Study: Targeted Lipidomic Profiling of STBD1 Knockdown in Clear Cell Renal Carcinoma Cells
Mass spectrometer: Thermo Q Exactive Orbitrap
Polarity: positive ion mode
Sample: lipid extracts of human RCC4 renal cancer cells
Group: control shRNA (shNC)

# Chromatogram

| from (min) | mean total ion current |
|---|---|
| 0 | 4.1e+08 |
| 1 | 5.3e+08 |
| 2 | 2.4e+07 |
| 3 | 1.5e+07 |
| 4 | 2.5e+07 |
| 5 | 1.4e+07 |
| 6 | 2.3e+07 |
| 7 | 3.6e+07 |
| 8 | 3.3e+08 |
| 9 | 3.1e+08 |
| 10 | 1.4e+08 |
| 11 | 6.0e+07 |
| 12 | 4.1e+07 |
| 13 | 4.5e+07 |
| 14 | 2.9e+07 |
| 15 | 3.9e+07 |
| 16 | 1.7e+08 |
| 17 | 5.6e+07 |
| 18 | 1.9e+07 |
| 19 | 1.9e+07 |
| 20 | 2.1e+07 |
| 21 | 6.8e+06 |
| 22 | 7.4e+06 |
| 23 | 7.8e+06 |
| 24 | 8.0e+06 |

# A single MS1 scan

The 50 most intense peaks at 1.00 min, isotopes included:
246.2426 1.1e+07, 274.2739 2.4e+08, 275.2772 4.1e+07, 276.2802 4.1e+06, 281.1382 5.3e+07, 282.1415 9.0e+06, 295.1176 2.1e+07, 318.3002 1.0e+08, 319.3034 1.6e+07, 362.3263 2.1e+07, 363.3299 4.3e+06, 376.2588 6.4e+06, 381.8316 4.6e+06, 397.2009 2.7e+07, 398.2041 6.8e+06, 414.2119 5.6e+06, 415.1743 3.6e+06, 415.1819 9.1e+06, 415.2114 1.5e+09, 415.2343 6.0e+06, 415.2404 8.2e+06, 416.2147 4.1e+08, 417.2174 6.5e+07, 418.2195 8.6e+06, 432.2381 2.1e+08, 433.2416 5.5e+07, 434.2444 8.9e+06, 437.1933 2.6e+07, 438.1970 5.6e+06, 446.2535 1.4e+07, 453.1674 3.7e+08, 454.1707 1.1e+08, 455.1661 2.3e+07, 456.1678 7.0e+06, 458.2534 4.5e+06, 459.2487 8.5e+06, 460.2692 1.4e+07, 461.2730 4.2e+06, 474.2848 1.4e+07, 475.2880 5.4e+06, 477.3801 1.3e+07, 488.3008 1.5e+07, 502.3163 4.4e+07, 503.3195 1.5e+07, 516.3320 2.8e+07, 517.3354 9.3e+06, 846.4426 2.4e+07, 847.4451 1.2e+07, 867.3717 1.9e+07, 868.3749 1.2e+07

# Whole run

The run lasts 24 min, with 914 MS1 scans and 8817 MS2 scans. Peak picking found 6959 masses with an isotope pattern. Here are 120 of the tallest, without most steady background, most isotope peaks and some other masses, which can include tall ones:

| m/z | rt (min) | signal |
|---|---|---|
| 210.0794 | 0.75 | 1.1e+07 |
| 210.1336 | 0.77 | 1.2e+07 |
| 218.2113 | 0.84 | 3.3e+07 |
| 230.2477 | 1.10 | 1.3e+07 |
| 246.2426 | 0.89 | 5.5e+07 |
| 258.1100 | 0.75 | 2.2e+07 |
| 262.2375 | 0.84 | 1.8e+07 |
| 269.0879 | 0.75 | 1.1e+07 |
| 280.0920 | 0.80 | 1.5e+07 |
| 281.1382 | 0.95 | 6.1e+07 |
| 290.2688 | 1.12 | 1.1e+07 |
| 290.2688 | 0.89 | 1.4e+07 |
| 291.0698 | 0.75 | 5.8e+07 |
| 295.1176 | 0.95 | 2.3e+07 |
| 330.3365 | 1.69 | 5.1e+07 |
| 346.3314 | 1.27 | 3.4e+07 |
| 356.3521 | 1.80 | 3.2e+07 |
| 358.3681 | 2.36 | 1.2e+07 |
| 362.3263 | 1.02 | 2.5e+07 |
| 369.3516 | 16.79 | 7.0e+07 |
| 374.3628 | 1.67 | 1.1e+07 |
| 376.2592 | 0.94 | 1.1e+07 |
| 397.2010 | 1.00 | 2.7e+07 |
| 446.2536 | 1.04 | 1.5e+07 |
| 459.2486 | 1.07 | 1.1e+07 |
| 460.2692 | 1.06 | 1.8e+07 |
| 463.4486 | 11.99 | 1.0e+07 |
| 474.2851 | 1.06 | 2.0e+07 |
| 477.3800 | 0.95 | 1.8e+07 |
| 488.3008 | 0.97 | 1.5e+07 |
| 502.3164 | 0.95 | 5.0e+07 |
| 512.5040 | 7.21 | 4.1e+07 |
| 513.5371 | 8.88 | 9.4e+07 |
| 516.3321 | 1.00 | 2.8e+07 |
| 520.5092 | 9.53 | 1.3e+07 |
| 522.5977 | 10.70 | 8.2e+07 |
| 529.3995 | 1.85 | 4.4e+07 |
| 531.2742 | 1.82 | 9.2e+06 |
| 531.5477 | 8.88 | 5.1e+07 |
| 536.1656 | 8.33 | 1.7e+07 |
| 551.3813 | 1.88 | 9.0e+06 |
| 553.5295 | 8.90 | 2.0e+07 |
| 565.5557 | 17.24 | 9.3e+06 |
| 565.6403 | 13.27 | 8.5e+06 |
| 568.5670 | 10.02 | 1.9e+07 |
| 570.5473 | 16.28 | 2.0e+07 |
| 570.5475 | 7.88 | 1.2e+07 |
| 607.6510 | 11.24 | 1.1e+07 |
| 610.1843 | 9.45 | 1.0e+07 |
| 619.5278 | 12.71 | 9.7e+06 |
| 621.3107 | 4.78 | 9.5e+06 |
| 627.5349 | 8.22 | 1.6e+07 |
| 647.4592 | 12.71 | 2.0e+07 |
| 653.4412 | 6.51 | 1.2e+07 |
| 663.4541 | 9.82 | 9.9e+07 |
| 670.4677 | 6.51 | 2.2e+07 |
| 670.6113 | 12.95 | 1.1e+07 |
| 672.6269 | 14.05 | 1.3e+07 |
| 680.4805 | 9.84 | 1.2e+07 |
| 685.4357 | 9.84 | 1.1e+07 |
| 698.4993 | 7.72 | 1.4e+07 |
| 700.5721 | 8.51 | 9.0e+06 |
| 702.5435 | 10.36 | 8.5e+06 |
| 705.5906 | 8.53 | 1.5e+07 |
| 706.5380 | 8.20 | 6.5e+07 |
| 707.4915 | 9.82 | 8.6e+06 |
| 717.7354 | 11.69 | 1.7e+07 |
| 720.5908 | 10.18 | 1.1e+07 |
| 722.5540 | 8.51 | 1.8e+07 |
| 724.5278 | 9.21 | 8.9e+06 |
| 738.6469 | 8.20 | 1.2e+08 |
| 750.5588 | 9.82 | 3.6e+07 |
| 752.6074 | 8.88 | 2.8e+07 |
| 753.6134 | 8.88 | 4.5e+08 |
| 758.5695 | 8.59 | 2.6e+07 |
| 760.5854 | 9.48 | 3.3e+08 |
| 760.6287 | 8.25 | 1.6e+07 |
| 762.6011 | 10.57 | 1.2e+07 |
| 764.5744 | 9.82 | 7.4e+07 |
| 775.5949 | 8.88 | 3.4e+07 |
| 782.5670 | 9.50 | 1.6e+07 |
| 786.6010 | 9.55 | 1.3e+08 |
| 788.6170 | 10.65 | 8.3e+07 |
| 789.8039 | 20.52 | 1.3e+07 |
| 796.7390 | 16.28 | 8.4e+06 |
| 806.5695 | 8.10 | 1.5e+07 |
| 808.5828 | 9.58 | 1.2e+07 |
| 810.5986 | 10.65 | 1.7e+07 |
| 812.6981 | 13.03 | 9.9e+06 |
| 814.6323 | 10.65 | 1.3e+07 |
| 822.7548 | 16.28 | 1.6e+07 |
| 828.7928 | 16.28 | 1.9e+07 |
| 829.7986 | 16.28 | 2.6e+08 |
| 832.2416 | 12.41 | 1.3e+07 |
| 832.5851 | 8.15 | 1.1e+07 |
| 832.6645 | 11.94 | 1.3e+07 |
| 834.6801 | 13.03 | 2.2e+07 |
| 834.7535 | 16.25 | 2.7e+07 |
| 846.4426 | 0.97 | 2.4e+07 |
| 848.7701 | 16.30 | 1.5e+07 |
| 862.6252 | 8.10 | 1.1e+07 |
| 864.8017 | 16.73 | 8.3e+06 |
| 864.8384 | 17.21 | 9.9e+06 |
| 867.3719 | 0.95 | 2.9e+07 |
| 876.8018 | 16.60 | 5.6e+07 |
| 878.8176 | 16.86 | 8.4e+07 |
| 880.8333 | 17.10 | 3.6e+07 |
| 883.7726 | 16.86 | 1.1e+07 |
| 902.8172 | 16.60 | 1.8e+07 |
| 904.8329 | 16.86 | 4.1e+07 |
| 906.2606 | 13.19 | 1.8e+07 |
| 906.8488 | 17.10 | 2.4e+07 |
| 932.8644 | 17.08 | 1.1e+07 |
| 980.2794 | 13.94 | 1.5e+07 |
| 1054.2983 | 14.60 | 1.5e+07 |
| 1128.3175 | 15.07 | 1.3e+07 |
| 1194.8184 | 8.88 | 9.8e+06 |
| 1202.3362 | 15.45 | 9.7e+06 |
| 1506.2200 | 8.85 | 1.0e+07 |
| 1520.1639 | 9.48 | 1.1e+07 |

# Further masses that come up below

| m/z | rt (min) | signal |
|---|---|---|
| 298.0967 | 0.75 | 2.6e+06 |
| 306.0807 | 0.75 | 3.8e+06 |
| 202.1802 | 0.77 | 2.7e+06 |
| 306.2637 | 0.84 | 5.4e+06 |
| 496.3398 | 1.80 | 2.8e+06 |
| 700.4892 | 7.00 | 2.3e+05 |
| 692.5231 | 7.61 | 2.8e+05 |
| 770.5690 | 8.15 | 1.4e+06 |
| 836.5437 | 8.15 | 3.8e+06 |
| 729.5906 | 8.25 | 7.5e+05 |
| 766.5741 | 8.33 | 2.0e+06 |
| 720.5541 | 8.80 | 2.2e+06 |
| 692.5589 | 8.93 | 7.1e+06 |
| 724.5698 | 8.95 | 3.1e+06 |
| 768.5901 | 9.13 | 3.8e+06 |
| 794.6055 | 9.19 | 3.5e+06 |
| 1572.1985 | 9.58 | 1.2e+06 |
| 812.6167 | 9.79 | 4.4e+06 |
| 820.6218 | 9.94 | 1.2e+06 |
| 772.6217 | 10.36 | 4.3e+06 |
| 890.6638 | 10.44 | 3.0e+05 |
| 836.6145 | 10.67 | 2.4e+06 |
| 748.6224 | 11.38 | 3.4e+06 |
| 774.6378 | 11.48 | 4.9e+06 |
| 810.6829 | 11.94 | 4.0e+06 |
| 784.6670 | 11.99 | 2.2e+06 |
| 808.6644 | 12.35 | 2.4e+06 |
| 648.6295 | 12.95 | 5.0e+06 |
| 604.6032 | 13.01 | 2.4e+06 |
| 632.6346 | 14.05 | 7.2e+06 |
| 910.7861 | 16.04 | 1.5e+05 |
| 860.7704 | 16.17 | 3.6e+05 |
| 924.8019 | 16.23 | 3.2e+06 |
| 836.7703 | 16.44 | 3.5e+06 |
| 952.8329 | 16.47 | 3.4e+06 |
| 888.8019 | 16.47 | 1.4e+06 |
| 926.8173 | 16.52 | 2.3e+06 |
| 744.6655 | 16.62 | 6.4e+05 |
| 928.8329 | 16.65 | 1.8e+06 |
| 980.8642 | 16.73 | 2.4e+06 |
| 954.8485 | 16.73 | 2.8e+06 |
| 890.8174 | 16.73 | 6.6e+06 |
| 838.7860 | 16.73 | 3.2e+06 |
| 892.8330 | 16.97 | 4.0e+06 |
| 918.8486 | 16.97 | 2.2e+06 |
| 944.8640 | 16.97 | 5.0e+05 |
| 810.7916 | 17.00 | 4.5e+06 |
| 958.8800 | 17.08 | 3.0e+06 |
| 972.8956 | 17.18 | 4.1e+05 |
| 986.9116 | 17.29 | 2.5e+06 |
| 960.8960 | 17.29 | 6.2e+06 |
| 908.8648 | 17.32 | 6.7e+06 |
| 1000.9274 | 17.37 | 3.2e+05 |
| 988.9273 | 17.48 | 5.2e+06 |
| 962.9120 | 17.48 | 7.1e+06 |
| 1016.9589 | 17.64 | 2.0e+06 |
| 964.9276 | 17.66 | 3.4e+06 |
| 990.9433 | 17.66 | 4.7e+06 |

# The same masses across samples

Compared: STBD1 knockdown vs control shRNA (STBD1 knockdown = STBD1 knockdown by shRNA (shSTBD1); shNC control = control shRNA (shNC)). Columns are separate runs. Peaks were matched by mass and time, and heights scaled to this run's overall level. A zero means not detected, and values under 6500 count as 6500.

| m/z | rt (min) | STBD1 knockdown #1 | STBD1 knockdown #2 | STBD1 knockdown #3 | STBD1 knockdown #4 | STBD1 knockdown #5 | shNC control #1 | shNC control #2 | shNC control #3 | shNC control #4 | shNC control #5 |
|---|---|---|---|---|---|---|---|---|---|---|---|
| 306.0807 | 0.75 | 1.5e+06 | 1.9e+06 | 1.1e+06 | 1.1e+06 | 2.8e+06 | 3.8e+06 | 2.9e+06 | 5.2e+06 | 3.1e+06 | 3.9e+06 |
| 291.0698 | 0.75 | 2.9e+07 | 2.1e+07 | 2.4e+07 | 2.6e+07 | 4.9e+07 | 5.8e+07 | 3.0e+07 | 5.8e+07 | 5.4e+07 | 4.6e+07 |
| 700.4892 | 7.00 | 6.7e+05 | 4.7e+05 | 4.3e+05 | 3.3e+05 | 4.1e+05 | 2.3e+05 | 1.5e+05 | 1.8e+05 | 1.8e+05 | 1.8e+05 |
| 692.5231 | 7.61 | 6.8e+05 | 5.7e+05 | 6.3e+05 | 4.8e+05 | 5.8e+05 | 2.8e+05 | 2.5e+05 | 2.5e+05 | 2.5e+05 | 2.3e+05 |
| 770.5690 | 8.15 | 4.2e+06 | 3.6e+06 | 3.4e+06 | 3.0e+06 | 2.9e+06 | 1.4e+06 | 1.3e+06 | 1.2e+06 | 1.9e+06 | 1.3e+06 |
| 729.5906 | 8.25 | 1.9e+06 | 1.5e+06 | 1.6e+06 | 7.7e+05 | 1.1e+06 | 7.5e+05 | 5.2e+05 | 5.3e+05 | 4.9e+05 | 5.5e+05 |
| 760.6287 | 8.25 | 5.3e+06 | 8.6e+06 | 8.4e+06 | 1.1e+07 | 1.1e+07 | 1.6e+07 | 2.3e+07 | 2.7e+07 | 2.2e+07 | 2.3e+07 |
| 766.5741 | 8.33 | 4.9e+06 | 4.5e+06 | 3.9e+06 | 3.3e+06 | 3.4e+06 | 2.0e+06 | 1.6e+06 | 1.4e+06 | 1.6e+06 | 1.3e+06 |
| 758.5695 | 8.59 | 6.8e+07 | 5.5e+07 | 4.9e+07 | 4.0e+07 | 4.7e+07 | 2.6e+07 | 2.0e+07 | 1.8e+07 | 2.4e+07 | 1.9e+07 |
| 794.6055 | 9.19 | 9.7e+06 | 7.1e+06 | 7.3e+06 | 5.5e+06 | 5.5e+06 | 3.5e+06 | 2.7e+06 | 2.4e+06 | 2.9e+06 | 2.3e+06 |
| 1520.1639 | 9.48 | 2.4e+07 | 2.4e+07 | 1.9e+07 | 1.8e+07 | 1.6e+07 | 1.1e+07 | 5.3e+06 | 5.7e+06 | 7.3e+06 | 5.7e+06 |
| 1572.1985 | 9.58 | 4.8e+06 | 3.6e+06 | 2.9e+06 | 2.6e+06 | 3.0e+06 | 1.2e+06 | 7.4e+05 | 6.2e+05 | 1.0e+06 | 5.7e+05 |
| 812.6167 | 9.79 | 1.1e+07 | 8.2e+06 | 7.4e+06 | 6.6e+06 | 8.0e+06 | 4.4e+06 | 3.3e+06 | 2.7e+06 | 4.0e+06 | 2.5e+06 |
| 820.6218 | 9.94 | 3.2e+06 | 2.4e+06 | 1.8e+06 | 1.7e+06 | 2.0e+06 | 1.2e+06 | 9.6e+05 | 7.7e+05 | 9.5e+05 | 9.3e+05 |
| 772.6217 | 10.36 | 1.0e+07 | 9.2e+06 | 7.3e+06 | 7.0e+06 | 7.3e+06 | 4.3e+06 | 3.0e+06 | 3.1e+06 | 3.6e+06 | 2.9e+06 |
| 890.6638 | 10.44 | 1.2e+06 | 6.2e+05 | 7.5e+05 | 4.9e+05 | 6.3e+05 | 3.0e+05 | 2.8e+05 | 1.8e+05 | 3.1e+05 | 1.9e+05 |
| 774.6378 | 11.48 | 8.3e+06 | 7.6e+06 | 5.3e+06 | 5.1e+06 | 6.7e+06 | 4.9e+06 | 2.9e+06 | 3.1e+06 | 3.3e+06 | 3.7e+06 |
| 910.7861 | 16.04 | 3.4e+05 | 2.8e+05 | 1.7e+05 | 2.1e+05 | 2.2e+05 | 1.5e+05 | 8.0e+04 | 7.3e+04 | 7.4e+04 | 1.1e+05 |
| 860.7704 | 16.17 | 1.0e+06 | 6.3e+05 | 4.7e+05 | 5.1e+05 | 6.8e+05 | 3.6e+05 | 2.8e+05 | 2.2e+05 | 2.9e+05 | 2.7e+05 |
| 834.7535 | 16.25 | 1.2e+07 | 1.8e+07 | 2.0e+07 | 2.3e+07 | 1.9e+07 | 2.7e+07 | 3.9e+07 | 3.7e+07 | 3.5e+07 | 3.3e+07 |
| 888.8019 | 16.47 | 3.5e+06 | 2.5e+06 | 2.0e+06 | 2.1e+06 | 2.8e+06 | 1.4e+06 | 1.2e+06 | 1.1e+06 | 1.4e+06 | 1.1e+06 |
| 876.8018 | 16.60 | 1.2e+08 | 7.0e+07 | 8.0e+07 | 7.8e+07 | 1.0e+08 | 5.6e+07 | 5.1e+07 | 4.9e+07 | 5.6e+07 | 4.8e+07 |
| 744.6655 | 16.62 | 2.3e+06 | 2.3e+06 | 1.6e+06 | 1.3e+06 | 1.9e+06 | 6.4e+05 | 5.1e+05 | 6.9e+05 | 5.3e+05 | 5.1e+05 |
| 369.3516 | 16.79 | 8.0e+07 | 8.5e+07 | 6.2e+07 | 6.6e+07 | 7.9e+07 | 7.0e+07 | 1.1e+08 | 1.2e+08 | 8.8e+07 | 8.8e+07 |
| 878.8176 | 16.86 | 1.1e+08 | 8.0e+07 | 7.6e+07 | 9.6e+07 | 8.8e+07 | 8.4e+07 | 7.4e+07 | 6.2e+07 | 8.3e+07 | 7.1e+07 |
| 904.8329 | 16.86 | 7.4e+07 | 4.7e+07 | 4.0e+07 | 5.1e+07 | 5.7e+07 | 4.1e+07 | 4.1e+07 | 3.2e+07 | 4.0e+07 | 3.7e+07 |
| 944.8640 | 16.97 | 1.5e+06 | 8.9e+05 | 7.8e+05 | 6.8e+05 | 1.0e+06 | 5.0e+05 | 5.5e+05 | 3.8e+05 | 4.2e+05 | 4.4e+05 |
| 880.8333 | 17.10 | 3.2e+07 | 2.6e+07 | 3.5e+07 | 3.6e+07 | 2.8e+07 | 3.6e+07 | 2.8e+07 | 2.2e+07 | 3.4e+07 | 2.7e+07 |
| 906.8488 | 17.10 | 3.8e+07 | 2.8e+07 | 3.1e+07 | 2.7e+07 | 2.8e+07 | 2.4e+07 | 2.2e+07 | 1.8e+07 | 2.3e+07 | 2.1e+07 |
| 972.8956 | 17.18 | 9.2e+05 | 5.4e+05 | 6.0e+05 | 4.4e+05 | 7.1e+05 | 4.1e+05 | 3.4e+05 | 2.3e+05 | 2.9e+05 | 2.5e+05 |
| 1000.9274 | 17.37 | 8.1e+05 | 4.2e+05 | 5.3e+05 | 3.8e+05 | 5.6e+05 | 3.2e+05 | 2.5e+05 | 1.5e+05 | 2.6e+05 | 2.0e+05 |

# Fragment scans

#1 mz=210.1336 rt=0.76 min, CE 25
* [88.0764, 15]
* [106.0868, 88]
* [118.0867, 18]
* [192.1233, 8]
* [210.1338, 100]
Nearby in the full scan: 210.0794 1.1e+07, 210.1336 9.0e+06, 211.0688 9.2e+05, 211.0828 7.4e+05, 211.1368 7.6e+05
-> Tentatively bis-tris, OCCN(CCO)C(CO)(CO)CO (C8H19NO5, [M+H]+). Likely class: Organonitrogen compounds. The spectrum may be mixed.
Ranked candidates for C8H19NO5 [M+H]+: 0.66 bis-tris, OCCN(CCO)C(CO)(CO)CO | 0.34 other
Peak formulas, by exact mass: 88.0764: C4H10NO+ (C4H10O4 lost) | 106.0868: C4H12NO2+ (C4H8O3 lost) | 118.0867: C5H12NO2+ (C3H8O3 lost) | 192.1233: C8H18NO4+ (H2O lost) | 210.1338: C8H20NO5+ (precursor)

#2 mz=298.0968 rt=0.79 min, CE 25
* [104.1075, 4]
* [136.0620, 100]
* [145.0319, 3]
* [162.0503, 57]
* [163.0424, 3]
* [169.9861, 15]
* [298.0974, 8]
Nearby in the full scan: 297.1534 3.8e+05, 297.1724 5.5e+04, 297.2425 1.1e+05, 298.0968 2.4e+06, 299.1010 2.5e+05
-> [M+H]+ of C11H15N5O3S, probably 5'-methylthioadenosine, CSCC1OC(n2cnc3c(N)ncnc32)C(O)C1O. Likely class: 5'-deoxyribonucleosides.
Ranked candidates for C11H15N5O3S [M+H]+: 0.88 5'-methylthioadenosine, CSCC1OC(n2cnc3c(N)ncnc32)C(O)C1O | 0.12 other
Peak formulas, by exact mass: 136.0620: C5H6N5+ protonated adenine | 298.0974: C11H16N5O3S+ (precursor)

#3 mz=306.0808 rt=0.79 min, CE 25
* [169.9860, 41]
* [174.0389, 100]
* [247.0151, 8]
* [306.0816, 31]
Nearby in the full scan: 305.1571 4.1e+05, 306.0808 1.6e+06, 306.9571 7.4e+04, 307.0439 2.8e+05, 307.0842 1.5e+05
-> [M+Na]+ of C10H13N5O5; a weak lead is Guanosine, Nc1nc2c(ncn2C2OC(CO)C(O)C2O)c(=O)[nH]1 or something close to it.
Ranked candidates for C10H13N5O5 [M+Na]+: 0.28 Guanosine, Nc1nc2c(ncn2C2OC(CO)C(O)C2O)c(=O)[nH]1 | 0.72 other

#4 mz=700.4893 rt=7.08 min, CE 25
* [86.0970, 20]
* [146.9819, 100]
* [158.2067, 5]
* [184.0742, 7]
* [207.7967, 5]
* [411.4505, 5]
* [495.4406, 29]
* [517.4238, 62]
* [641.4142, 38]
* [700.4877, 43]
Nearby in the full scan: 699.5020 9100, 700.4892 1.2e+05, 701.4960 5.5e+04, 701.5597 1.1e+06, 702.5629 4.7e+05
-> Lipid PC 28:0 (C36H72NO8P, [M+Na]+), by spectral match. Class: phosphatidylcholine.
Peak formulas, by exact mass: 86.0970: C5H12N+ | 146.9819: C2H5NaO4P+ | 495.4406: C29H60NaO4+ | 517.4238: C31H58NaO4+ (C5H14NO4P lost) | 700.4877: C36H72NNaO8P+ (precursor)

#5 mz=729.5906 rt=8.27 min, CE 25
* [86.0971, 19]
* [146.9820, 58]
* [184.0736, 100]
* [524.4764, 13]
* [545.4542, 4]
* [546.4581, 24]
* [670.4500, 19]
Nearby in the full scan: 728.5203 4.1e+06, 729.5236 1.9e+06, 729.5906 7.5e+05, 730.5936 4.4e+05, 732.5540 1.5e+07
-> [M+H]+ of SM 36:2;O2, C41H81N2O6P.
Peak formulas, by exact mass: 86.0971: C5H12N+ | 184.0736: C5H15NO4P+

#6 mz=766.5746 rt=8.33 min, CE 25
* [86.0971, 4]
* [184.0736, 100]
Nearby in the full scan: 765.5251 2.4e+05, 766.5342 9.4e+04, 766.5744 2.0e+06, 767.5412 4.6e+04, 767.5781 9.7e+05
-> Level 3: PC O-36:5 | C44H80NO7P | [M+H]+. Sum composition; the individual chains are not resolved.
Peak formulas, by exact mass: 86.0971: C5H12N+ | 184.0736: C5H15NO4P+

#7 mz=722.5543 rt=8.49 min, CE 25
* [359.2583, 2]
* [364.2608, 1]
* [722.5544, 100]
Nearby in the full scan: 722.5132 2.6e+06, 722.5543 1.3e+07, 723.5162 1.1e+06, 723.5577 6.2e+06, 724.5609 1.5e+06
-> Likely the lipid HexCer 34:1;O2 (C40H77NO8, [M+Na]+). Another ion of the same compound would help confirm this.
Peak formulas, by exact mass: 359.2583: C21H36NaO3+ | 722.5544: C40H77NNaO8+ (precursor)

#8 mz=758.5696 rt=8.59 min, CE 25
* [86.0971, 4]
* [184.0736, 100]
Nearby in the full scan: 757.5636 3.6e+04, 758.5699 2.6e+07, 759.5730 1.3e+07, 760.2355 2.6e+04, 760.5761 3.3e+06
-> [M+H]+ of PC 34:2, C42H80NO8P.
Peak formulas, by exact mass: 86.0971: C5H12N+ | 184.0736: C5H15NO4P+

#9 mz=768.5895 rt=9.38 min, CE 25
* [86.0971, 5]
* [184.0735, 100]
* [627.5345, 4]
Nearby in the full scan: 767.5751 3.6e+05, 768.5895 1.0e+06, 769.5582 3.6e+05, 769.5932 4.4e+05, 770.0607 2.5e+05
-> [M+H]+ of PC O-36:4, C44H82NO7P.
Peak formulas, by exact mass: 86.0971: C5H12N+ | 184.0735: C5H15NO4P+

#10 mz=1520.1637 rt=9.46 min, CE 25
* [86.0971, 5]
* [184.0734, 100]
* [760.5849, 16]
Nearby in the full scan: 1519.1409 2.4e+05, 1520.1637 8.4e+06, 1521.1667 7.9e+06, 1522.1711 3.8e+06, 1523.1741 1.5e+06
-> Likely the lipid PC 34:1 (C42H82NO8P, [2M+H]+). Another ion of the same compound would help confirm this.
Peak formulas, by exact mass: 86.0971: C5H12N+ | 184.0734: C5H15NO4P+

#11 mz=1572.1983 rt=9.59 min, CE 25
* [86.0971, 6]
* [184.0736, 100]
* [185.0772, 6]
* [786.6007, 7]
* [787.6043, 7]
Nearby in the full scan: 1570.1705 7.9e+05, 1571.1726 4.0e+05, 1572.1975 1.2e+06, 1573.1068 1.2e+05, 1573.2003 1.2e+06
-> A weak lead: PC 36:2, C44H84NO8P, [2M+H]+. Another ion of the same compound would help confirm this.
Peak formulas, by exact mass: 86.0971: C5H12N+ | 184.0736: C5H15NO4P+

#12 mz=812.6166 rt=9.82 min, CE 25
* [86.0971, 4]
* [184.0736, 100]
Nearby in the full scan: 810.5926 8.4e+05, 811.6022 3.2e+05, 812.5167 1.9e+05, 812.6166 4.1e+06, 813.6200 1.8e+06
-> [M+H]+ of PC 38:3, C46H86NO8P.
Peak formulas, by exact mass: 86.0971: C5H12N+ | 184.0736: C5H15NO4P+

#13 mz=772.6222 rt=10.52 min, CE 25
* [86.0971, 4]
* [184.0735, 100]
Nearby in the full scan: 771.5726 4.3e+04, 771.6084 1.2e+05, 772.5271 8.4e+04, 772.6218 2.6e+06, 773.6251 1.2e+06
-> [M+H]+ of PC O-36:2, C44H86NO7P.
Peak formulas, by exact mass: 184.0735: C5H15NO4P+

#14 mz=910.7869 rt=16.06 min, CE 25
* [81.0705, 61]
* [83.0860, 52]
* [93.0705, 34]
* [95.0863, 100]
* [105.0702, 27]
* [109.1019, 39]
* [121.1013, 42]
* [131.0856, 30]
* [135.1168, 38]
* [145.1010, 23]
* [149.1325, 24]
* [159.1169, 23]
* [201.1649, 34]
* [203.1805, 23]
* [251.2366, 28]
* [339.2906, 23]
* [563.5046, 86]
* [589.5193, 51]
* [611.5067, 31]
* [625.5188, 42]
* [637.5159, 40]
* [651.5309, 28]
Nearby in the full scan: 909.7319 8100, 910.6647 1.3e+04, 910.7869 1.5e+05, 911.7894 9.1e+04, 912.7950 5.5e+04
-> Lipid: TG 55:6 (C58H100O6, [M+NH4]+).
Peak formulas, by exact mass: 81.0705: C6H9+ | 83.0860: C6H11+ | 93.0705: C7H9+ | 95.0863: C7H11+ | 105.0702: C8H9+ | 109.1019: C8H13+ | 121.1013: C9H13+ | 131.0856: C10H11+ | 135.1168: C10H15+ | 145.1010: C11H13+ | 149.1325: C11H17+ | 159.1169: C12H15+ | 201.1649: C15H21+ | 203.1805: C15H23+ | 339.2906: C21H39O3+ | 563.5046: C36H67O4+ | 611.5067: C40H67O4+

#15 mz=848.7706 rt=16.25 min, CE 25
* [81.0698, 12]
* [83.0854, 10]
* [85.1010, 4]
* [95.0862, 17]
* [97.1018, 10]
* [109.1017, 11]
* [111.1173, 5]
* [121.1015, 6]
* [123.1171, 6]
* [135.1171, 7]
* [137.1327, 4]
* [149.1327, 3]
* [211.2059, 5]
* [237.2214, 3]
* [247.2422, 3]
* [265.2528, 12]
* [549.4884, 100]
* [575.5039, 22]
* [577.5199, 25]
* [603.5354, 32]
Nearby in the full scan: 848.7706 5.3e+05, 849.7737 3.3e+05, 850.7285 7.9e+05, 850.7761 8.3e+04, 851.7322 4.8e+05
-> Level 3: TG 50:2 | C53H98O6 | [M+NH4]+.
Peak formulas, by exact mass: 81.0698: C6H9+ | 83.0854: C6H11+ | 85.1010: C6H13+ | 95.0862: C7H11+ | 97.1018: C7H13+ | 109.1017: C8H13+ | 111.1173: C8H15+ | 121.1015: C9H13+ | 123.1171: C9H15+ | 135.1171: C10H15+ | 137.1327: C10H17+ | 211.2059: C14H27O+

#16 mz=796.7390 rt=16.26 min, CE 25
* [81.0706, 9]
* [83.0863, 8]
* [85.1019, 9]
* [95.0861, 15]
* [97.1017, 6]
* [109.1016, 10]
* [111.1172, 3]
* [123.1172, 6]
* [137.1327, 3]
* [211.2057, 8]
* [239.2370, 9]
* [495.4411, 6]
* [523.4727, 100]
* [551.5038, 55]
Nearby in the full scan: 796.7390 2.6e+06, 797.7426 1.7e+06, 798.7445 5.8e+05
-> [M+NH4]+ of TG 46:0, C49H94O6 (rule-based lipid annotation). Sum composition; the individual chains are not resolved.
Peak formulas, by exact mass: 81.0706: C6H9+ | 83.0863: C6H11+ | 85.1019: C6H13+ | 95.0861: C7H11+ | 97.1017: C7H13+ | 109.1016: C8H13+ | 123.1172: C9H15+ | 211.2057: C14H27O+

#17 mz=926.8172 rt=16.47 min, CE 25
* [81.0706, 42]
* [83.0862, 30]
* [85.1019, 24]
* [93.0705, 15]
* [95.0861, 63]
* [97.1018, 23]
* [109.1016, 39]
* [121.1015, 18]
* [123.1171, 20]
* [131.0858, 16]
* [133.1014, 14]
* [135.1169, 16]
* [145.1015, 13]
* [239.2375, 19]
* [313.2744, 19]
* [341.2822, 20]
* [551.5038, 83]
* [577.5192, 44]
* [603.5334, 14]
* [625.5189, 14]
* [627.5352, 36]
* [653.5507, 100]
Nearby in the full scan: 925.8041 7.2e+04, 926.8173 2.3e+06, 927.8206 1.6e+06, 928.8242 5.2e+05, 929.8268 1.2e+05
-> triacylglycerol; TG 56:5; C59H104O6; [M+NH4]+.
Peak formulas, by exact mass: 81.0706: C6H9+ | 83.0862: C6H11+ | 85.1019: C6H13+ | 93.0705: C7H9+ | 95.0861: C7H11+ | 97.1018: C7H13+ | 109.1016: C8H13+ | 121.1015: C9H13+ | 123.1171: C9H15+ | 131.0858: C10H11+ | 133.1014: C10H13+ | 135.1169: C10H15+ | 145.1015: C11H13+ | 239.2375: C16H31O+ | 313.2744: C19H37O3+

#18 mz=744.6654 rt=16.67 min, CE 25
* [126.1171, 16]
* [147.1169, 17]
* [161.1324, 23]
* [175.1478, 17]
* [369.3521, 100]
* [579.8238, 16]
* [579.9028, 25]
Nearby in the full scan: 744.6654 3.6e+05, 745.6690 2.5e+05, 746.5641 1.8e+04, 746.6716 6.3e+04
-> CE 24:5, C51H82O2, [M+NH4]+; cholesteryl ester by its class-specific fragments.
Peak formulas, by exact mass: 147.1169: C11H15+ | 161.1324: C12H17+

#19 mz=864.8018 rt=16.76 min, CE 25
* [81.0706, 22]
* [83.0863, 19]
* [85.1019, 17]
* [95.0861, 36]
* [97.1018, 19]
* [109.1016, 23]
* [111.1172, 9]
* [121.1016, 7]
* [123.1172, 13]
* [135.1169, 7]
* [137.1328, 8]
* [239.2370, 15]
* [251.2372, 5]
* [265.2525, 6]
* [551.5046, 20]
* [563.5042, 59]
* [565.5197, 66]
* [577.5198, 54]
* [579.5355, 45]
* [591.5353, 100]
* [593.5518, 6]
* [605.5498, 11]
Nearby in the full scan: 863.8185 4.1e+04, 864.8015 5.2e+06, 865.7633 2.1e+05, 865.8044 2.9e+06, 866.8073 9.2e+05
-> Level 3: TG 51:1 | C54H102O6 | [M+NH4]+.
Peak formulas, by exact mass: 81.0706: C6H9+ | 83.0863: C6H11+ | 85.1019: C6H13+ | 95.0861: C7H11+ | 97.1018: C7H13+ | 109.1016: C8H13+ | 111.1172: C8H15+ | 121.1016: C9H13+ | 123.1172: C9H15+ | 135.1169: C10H15+ | 137.1328: C10H17+ | 551.5046: C35H67O4+ | 593.5518: C38H73O4+

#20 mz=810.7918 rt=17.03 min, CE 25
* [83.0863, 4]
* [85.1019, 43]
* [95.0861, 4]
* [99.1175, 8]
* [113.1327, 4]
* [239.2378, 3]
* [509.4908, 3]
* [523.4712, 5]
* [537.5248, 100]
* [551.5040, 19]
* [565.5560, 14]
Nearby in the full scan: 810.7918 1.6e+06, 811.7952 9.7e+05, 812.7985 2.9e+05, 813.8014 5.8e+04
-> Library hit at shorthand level: TG O-48:0 | C51H100O5 | [M+NH4]+. (ether triacylglycerol).
Peak formulas, by exact mass: 83.0863: C6H11+ | 85.1019: C6H13+ | 95.0861: C7H11+ | 99.1175: C7H15+ | 113.1327: C8H17+ | 239.2378: C16H31O+

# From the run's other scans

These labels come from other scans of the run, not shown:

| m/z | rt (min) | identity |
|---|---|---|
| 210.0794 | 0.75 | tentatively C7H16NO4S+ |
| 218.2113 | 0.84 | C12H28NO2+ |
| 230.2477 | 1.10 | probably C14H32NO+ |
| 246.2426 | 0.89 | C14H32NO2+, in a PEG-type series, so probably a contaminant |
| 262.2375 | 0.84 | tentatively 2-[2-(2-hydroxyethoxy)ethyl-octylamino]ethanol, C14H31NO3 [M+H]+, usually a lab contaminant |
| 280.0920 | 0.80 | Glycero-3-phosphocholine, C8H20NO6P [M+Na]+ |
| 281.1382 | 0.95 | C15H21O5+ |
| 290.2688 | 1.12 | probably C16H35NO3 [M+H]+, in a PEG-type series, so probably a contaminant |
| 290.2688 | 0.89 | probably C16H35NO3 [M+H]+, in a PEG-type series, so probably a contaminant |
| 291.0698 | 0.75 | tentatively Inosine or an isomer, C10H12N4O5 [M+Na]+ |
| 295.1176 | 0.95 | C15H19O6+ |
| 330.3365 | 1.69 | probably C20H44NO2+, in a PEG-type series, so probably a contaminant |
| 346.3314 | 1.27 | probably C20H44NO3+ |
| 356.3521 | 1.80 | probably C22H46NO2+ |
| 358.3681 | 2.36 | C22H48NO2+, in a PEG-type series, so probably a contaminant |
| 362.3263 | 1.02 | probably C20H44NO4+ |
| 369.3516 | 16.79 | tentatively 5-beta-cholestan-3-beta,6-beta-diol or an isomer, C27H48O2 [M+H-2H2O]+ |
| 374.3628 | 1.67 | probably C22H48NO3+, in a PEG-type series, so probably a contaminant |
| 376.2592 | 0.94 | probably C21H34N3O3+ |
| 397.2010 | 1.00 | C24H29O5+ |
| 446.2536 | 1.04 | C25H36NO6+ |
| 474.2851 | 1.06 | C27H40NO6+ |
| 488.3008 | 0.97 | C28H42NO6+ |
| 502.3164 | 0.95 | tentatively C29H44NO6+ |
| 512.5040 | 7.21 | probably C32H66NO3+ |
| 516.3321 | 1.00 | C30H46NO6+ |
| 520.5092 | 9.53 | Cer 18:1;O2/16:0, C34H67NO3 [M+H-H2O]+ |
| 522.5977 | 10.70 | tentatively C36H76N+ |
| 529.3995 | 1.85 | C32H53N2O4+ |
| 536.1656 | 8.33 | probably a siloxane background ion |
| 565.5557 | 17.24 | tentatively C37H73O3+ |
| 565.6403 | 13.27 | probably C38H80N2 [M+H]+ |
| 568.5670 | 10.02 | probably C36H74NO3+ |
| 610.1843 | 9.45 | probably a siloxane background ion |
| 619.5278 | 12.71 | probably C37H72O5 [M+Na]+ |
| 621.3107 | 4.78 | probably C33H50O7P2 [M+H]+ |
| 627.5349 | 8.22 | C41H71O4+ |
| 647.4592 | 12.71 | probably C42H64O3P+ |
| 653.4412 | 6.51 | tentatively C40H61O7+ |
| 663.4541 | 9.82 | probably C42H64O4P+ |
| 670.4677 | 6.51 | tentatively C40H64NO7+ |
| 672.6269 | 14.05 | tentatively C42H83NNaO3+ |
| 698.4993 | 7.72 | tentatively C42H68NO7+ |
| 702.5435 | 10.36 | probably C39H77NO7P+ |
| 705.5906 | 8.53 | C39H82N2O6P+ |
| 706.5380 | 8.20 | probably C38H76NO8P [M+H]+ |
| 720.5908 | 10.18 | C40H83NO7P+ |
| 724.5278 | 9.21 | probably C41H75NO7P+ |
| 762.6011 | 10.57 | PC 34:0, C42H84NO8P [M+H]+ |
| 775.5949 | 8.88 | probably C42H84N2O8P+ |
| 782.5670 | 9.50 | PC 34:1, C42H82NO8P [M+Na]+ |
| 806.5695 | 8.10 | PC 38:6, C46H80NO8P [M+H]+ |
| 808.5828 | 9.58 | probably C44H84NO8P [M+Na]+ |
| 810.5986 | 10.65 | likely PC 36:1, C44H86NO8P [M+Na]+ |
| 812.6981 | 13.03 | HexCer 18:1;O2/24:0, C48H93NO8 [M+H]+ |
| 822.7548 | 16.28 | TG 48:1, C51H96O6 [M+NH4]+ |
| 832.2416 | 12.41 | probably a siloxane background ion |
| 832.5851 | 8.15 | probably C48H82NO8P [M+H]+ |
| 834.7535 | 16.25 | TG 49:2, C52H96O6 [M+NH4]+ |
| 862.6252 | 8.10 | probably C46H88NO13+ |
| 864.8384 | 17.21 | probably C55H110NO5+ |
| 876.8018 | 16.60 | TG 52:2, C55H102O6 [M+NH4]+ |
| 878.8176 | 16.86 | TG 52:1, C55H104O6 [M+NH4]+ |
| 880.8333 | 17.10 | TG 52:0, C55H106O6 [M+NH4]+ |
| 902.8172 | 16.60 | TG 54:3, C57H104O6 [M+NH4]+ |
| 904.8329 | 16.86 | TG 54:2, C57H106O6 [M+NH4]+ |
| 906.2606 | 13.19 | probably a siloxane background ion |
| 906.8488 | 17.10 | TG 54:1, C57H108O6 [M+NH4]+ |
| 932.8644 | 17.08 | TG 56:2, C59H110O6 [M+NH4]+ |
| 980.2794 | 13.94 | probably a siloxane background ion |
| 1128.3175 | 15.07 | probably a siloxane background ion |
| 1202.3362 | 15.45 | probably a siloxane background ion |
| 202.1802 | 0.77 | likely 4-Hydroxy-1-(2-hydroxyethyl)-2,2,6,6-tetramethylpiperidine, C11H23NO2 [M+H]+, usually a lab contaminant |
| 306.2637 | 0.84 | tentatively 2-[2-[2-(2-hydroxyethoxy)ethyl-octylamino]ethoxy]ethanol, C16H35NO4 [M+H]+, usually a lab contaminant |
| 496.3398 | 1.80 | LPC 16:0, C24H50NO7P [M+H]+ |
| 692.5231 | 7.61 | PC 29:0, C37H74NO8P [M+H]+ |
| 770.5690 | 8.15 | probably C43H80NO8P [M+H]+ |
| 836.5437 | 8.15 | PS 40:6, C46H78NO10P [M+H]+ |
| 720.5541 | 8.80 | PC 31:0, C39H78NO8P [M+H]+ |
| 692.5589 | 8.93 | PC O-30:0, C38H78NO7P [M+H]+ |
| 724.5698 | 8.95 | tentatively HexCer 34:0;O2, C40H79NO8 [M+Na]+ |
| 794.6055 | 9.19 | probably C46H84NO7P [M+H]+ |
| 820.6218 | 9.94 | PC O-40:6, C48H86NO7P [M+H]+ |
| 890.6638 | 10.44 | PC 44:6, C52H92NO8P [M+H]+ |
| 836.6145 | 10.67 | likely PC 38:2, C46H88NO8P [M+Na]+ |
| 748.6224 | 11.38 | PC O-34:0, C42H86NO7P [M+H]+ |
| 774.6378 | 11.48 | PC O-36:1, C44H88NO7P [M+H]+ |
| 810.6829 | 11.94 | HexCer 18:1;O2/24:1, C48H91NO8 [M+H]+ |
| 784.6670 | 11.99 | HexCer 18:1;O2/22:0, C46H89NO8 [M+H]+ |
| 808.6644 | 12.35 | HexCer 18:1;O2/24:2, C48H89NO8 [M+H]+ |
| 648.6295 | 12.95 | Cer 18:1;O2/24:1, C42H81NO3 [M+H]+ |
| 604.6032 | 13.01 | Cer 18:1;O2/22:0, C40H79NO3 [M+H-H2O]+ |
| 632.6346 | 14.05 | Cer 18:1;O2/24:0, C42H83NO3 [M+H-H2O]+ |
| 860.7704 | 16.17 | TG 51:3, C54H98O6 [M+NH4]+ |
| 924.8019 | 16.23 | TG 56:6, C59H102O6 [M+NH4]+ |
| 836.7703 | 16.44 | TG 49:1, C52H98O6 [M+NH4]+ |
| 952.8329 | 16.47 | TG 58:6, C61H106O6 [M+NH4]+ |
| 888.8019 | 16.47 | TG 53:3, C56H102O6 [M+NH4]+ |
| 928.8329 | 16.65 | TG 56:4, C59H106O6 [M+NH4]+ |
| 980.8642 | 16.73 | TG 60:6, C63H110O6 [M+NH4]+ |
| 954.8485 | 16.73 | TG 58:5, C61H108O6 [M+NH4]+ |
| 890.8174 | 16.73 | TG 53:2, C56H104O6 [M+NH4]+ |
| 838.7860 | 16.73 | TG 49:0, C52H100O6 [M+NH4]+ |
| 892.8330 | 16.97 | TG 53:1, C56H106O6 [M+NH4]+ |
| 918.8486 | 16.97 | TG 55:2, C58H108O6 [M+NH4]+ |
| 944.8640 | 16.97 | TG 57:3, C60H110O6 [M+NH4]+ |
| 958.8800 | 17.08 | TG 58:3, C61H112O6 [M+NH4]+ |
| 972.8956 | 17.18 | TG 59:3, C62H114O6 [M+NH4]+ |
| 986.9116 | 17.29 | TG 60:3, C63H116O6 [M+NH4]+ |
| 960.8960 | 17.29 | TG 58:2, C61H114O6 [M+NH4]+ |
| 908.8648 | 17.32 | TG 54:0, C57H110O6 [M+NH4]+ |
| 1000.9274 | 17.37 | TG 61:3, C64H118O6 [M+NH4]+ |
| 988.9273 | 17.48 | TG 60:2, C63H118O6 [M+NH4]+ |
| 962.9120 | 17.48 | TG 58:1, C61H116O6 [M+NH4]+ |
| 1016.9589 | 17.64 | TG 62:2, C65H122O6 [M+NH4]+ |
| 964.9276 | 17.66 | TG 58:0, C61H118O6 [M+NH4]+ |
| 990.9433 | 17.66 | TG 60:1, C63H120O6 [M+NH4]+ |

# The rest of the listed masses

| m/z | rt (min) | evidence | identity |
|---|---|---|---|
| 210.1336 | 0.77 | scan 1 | tentatively bis-tris, C8H19NO5 [M+H]+ (the spectrum may be mixed), usually a lab contaminant |
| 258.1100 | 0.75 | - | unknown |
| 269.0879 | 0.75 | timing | probably [M+H]+ of the molecule that gives 291.0698 (tentatively Inosine or an isomer) |
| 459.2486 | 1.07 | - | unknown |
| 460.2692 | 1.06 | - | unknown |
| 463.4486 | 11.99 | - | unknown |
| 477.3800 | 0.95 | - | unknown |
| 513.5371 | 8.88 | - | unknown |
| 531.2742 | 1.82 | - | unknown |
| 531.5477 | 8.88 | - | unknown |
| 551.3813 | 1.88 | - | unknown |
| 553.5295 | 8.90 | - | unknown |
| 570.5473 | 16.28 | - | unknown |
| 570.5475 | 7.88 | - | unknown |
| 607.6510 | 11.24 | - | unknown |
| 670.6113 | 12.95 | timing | probably [M+Na]+ of the molecule that gives 648.6295 (Cer 18:1;O2/24:1) |
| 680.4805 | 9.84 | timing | probably [M+NH4]+ of the molecule that gives 663.4541 (C42H63O4P) |
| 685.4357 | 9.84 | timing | probably [M+Na]+ of the molecule that gives 663.4541 (C42H63O4P) |
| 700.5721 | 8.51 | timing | probably [M+H]+ of the molecule that gives 722.5540 (likely HexCer 34:1;O2) |
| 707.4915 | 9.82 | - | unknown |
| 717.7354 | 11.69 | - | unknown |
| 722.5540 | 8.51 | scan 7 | likely HexCer 34:1;O2, C40H77NO8 [M+Na]+ |
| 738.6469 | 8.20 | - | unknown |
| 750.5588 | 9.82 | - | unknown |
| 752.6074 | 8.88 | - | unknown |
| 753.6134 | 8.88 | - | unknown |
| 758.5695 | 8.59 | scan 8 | PC 34:2, C42H80NO8P [M+H]+ |
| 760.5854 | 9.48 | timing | probably [M+H]+ of the molecule that gives 782.5670 (PC 34:1) |
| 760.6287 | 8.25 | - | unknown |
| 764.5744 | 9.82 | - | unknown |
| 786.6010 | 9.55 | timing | probably [M+H]+ of the molecule that gives 1572.1985 (tentatively PC 36:2) |
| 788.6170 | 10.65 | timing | probably [M+H]+ of the molecule that gives 810.5986 (likely PC 36:1) |
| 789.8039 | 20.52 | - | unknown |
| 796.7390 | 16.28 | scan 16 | TG 46:0, C49H94O6 [M+NH4]+ |
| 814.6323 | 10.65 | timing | probably [M+H]+ of the molecule that gives 836.6145 (likely PC 38:2) |
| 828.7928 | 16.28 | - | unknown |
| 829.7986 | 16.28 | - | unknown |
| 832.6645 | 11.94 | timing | probably [M+Na]+ of the molecule that gives 810.6829 (HexCer 18:1;O2/24:1) |
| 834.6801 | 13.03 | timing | probably [M+Na]+ of the molecule that gives 812.6981 (HexCer 18:1;O2/24:0) |
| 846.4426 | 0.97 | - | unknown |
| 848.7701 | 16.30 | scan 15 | TG 50:2, C53H98O6 [M+NH4]+ |
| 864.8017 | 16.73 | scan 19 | TG 51:1, C54H102O6 [M+NH4]+ |
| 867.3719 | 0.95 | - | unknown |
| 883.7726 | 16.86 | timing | probably [M+Na]+ of the molecule that gives 878.8176 (TG 52:1) |
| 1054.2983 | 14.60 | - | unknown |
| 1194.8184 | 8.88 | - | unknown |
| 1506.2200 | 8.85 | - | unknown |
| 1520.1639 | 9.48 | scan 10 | likely PC 34:1, C42H82NO8P [2M+H]+ |
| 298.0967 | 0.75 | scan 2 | likely 5'-methylthioadenosine, C11H15N5O3S [M+H]+ |
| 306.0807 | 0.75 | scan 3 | tentatively Guanosine or an isomer, C10H13N5O5 [M+Na]+ |
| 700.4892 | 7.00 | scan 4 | putatively PC 28:0, C36H72NO8P [M+Na]+ |
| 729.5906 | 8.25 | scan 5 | SM 36:2;O2, C41H81N2O6P [M+H]+ |
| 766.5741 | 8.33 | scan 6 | PC O-36:5, C44H80NO7P [M+H]+ |
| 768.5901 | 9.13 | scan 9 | PC O-36:4, C44H82NO7P [M+H]+ |
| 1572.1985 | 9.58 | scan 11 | tentatively PC 36:2, C44H84NO8P [2M+H]+ |
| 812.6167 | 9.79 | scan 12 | PC 38:3, C46H86NO8P [M+H]+ |
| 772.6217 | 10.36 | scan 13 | PC O-36:2, C44H86NO7P [M+H]+ |
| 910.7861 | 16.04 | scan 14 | TG 55:6, C58H100O6 [M+NH4]+ |
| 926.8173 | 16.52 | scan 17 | TG 56:5, C59H104O6 [M+NH4]+ |
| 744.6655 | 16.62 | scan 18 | CE 24:5, C51H82O2 [M+NH4]+ |
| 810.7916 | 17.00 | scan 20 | putatively TG O-48:0, C51H100O5 [M+NH4]+ |

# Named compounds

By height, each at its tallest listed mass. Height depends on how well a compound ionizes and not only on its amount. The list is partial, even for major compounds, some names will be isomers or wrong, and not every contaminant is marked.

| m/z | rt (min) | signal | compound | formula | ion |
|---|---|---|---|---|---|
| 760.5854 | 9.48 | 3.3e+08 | PC 34:1 | C42H82NO8P | probably [M+H]+ |
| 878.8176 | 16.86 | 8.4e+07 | TG 52:1 | C55H104O6 | [M+NH4]+ |
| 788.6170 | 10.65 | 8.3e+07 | likely PC 36:1 | C44H86NO8P | probably [M+H]+ |
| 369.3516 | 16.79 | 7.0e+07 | tentatively 5-beta-cholestan-3-beta,6-beta-diol or an isomer | C27H48O2 | [M+H-2H2O]+ |
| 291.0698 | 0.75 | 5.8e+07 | tentatively Inosine or an isomer | C10H12N4O5 | [M+Na]+ |
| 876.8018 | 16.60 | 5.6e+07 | TG 52:2 | C55H102O6 | [M+NH4]+ |
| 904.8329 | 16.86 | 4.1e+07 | TG 54:2 | C57H106O6 | [M+NH4]+ |
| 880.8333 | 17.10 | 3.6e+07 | TG 52:0 | C55H106O6 | [M+NH4]+ |
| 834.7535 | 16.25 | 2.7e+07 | TG 49:2 | C52H96O6 | [M+NH4]+ |
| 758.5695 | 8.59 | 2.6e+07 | PC 34:2 | C42H80NO8P | [M+H]+ |
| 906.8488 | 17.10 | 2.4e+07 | TG 54:1 | C57H108O6 | [M+NH4]+ |
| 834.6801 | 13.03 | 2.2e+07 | HexCer 18:1;O2/24:0 | C48H93NO8 | probably [M+Na]+ |
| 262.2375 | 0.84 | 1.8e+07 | tentatively 2-[2-(2-hydroxyethoxy)ethyl-octylamino]ethanol, usually a lab contaminant | C14H31NO3 | [M+H]+ |
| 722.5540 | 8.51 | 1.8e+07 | likely HexCer 34:1;O2 | C40H77NO8 | [M+Na]+ |
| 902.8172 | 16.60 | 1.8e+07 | TG 54:3 | C57H104O6 | [M+NH4]+ |
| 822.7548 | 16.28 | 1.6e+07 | TG 48:1 | C51H96O6 | [M+NH4]+ |
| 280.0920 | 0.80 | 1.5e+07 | Glycero-3-phosphocholine | C8H20NO6P | [M+Na]+ |
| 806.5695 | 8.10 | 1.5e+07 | PC 38:6 | C46H80NO8P | [M+H]+ |
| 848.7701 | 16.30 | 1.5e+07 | TG 50:2 | C53H98O6 | [M+NH4]+ |
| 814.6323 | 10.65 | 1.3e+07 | likely PC 38:2 | C46H88NO8P | probably [M+H]+ |
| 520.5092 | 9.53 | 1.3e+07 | Cer 18:1;O2/16:0 | C34H67NO3 | [M+H-H2O]+ |
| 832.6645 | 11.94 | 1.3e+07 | HexCer 18:1;O2/24:1 | C48H91NO8 | probably [M+Na]+ |
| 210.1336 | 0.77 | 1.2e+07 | tentatively bis-tris (the spectrum may be mixed), usually a lab contaminant | C8H19NO5 | [M+H]+ |
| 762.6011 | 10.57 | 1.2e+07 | PC 34:0 | C42H84NO8P | [M+H]+ |
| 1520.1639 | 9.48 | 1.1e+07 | likely PC 34:1 | C42H82NO8P | [2M+H]+ |
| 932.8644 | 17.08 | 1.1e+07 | TG 56:2 | C59H110O6 | [M+NH4]+ |
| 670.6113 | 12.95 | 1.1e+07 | Cer 18:1;O2/24:1 | C42H81NO3 | probably [M+Na]+ |
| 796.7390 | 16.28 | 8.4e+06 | TG 46:0 | C49H94O6 | [M+NH4]+ |
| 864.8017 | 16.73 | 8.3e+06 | TG 51:1 | C54H102O6 | [M+NH4]+ |
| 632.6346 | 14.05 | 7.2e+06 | Cer 18:1;O2/24:0 | C42H83NO3 | [M+H-H2O]+ |
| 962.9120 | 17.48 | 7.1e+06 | TG 58:1 | C61H116O6 | [M+NH4]+ |
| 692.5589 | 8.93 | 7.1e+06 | PC O-30:0 | C38H78NO7P | [M+H]+ |
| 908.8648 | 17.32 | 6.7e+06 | TG 54:0 | C57H110O6 | [M+NH4]+ |
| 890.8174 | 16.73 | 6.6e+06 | TG 53:2 | C56H104O6 | [M+NH4]+ |
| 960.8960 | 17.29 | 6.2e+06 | TG 58:2 | C61H114O6 | [M+NH4]+ |
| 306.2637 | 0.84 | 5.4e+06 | tentatively 2-[2-[2-(2-hydroxyethoxy)ethyl-octylamino]ethoxy]ethanol, usually a lab contaminant | C16H35NO4 | [M+H]+ |
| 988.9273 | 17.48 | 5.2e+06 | TG 60:2 | C63H118O6 | [M+NH4]+ |
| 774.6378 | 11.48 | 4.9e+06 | PC O-36:1 | C44H88NO7P | [M+H]+ |
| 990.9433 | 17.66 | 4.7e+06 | TG 60:1 | C63H120O6 | [M+NH4]+ |
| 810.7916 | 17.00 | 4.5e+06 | putatively TG O-48:0 | C51H100O5 | [M+NH4]+ |
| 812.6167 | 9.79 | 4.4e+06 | PC 38:3 | C46H86NO8P | [M+H]+ |
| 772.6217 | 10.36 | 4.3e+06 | PC O-36:2 | C44H86NO7P | [M+H]+ |
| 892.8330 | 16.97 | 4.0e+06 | TG 53:1 | C56H106O6 | [M+NH4]+ |
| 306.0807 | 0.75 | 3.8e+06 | tentatively Guanosine or an isomer | C10H13N5O5 | [M+Na]+ |
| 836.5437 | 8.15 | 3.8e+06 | PS 40:6 | C46H78NO10P | [M+H]+ |
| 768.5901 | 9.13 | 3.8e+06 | PC O-36:4 | C44H82NO7P | [M+H]+ |
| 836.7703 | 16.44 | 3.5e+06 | TG 49:1 | C52H98O6 | [M+NH4]+ |
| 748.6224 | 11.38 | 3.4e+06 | PC O-34:0 | C42H86NO7P | [M+H]+ |
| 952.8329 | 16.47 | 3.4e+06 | TG 58:6 | C61H106O6 | [M+NH4]+ |
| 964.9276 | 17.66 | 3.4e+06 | TG 58:0 | C61H118O6 | [M+NH4]+ |
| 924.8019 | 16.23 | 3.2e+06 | TG 56:6 | C59H102O6 | [M+NH4]+ |
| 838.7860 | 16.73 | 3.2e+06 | TG 49:0 | C52H100O6 | [M+NH4]+ |
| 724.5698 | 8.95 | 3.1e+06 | tentatively HexCer 34:0;O2 | C40H79NO8 | [M+Na]+ |
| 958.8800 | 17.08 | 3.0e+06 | TG 58:3 | C61H112O6 | [M+NH4]+ |
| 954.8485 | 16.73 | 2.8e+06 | TG 58:5 | C61H108O6 | [M+NH4]+ |
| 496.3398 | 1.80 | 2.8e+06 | LPC 16:0 | C24H50NO7P | [M+H]+ |
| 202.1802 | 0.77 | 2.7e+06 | likely 4-Hydroxy-1-(2-hydroxyethyl)-2,2,6,6-tetramethylpiperidine, usually a lab contaminant | C11H23NO2 | [M+H]+ |
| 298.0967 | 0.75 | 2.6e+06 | likely 5'-methylthioadenosine | C11H15N5O3S | [M+H]+ |
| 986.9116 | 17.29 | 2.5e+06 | TG 60:3 | C63H116O6 | [M+NH4]+ |
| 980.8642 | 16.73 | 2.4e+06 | TG 60:6 | C63H110O6 | [M+NH4]+ |
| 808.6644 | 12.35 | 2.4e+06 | HexCer 18:1;O2/24:2 | C48H89NO8 | [M+H]+ |
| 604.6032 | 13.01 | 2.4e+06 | Cer 18:1;O2/22:0 | C40H79NO3 | [M+H-H2O]+ |
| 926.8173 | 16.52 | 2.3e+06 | TG 56:5 | C59H104O6 | [M+NH4]+ |
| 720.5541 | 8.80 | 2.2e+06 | PC 31:0 | C39H78NO8P | [M+H]+ |
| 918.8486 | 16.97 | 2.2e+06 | TG 55:2 | C58H108O6 | [M+NH4]+ |
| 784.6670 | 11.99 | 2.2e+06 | HexCer 18:1;O2/22:0 | C46H89NO8 | [M+H]+ |
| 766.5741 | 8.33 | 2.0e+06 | PC O-36:5 | C44H80NO7P | [M+H]+ |
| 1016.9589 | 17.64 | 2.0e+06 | TG 62:2 | C65H122O6 | [M+NH4]+ |
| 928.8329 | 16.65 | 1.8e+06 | TG 56:4 | C59H106O6 | [M+NH4]+ |

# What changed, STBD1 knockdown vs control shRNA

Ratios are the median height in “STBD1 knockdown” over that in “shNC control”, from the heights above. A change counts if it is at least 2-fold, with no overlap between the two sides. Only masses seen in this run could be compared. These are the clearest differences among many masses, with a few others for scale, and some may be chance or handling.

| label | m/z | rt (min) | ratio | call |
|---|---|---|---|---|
| tentatively PC 36:2, C44H84NO8P [2M+H]+ | 1572.1985 | 9.58 | 4.1 | up in STBD1 knockdown |
| CE 24:5, C51H82O2 [M+NH4]+ | 744.6655 | 16.62 | 3.6 | up in STBD1 knockdown |
| likely PC 34:1, C42H82NO8P [2M+H]+ | 1520.1639 | 9.48 | 3.3 | up in STBD1 knockdown |
| SM 36:2;O2, C41H81N2O6P [M+H]+ | 729.5906 | 8.25 | 2.8 | up in STBD1 knockdown |
| TG 55:6, C58H100O6 [M+NH4]+ | 910.7861 | 16.04 | 2.8 | up in STBD1 knockdown |
| probably C46H84NO7P [M+H]+ | 794.6055 | 9.19 | 2.6 | up in STBD1 knockdown |
| probably C43H80NO8P [M+H]+ | 770.5690 | 8.15 | 2.6 | up in STBD1 knockdown |
| PC 34:2, C42H80NO8P [M+H]+ | 758.5695 | 8.59 | 2.5 | up in STBD1 knockdown |
| PC O-36:5, C44H80NO7P [M+H]+ | 766.5741 | 8.33 | 2.4 | up in STBD1 knockdown |
| PC 38:3, C46H86NO8P [M+H]+ | 812.6167 | 9.79 | 2.4 | up in STBD1 knockdown |
| putatively PC 28:0, C36H72NO8P [M+Na]+ | 700.4892 | 7.00 | 2.4 | up in STBD1 knockdown |
| PC O-36:2, C44H86NO7P [M+H]+ | 772.6217 | 10.36 | 2.4 | up in STBD1 knockdown |
| PC 29:0, C37H74NO8P [M+H]+ | 692.5231 | 7.61 | 2.3 | up in STBD1 knockdown |
| TG 51:3, C54H98O6 [M+NH4]+ | 860.7704 | 16.17 | 2.2 | up in STBD1 knockdown |
| PC 44:6, C52H92NO8P [M+H]+ | 890.6638 | 10.44 | 2.2 | up in STBD1 knockdown |
| TG 61:3, C64H118O6 [M+NH4]+ | 1000.9274 | 17.37 | 2.1 | up in STBD1 knockdown |
| PC O-40:6, C48H86NO7P [M+H]+ | 820.6218 | 9.94 | 2.1 | up in STBD1 knockdown |
| TG 53:3, C56H102O6 [M+NH4]+ | 888.8019 | 16.47 | 2.1 | up in STBD1 knockdown |
| TG 59:3, C62H114O6 [M+NH4]+ | 972.8956 | 17.18 | 2.1 | up in STBD1 knockdown |
| PC O-36:1, C44H88NO7P [M+H]+ | 774.6378 | 11.48 | 2.03 | up in STBD1 knockdown |
| TG 57:3, C60H110O6 [M+NH4]+ | 944.8640 | 16.97 | 2.02 | up in STBD1 knockdown |
| TG 52:2, C55H102O6 [M+NH4]+ | 876.8018 | 16.60 | 1.6 | no clear difference |
| TG 54:2, C57H106O6 [M+NH4]+ | 904.8329 | 16.86 | 1.3 | no clear difference |
| TG 54:1, C57H108O6 [M+NH4]+ | 906.8488 | 17.10 | 1.3 | no clear difference |
| TG 52:1, C55H104O6 [M+NH4]+ | 878.8176 | 16.86 | 1.2 | no clear difference |
| TG 52:0, C55H106O6 [M+NH4]+ | 880.8333 | 17.10 | 1.1 | no clear difference |
| tentatively 5-beta-cholestan-3-beta,6-beta-diol or an isomer, C27H48O2 [M+H-2H2O]+ | 369.3516 | 16.79 | 0.9 | no clear difference |
| TG 49:2, C52H96O6 [M+NH4]+ | 834.7535 | 16.25 | 0.54 | no clear difference |
| tentatively Inosine or an isomer, C10H12N4O5 [M+Na]+ | 291.0698 | 0.75 | 0.48 | no clear difference |
| tentatively Guanosine or an isomer, C10H13N5O5 [M+Na]+ | 306.0807 | 0.75 | 0.39 | down in STBD1 knockdown |
| unknown | 760.6287 | 8.25 | 0.37 | down in STBD1 knockdown |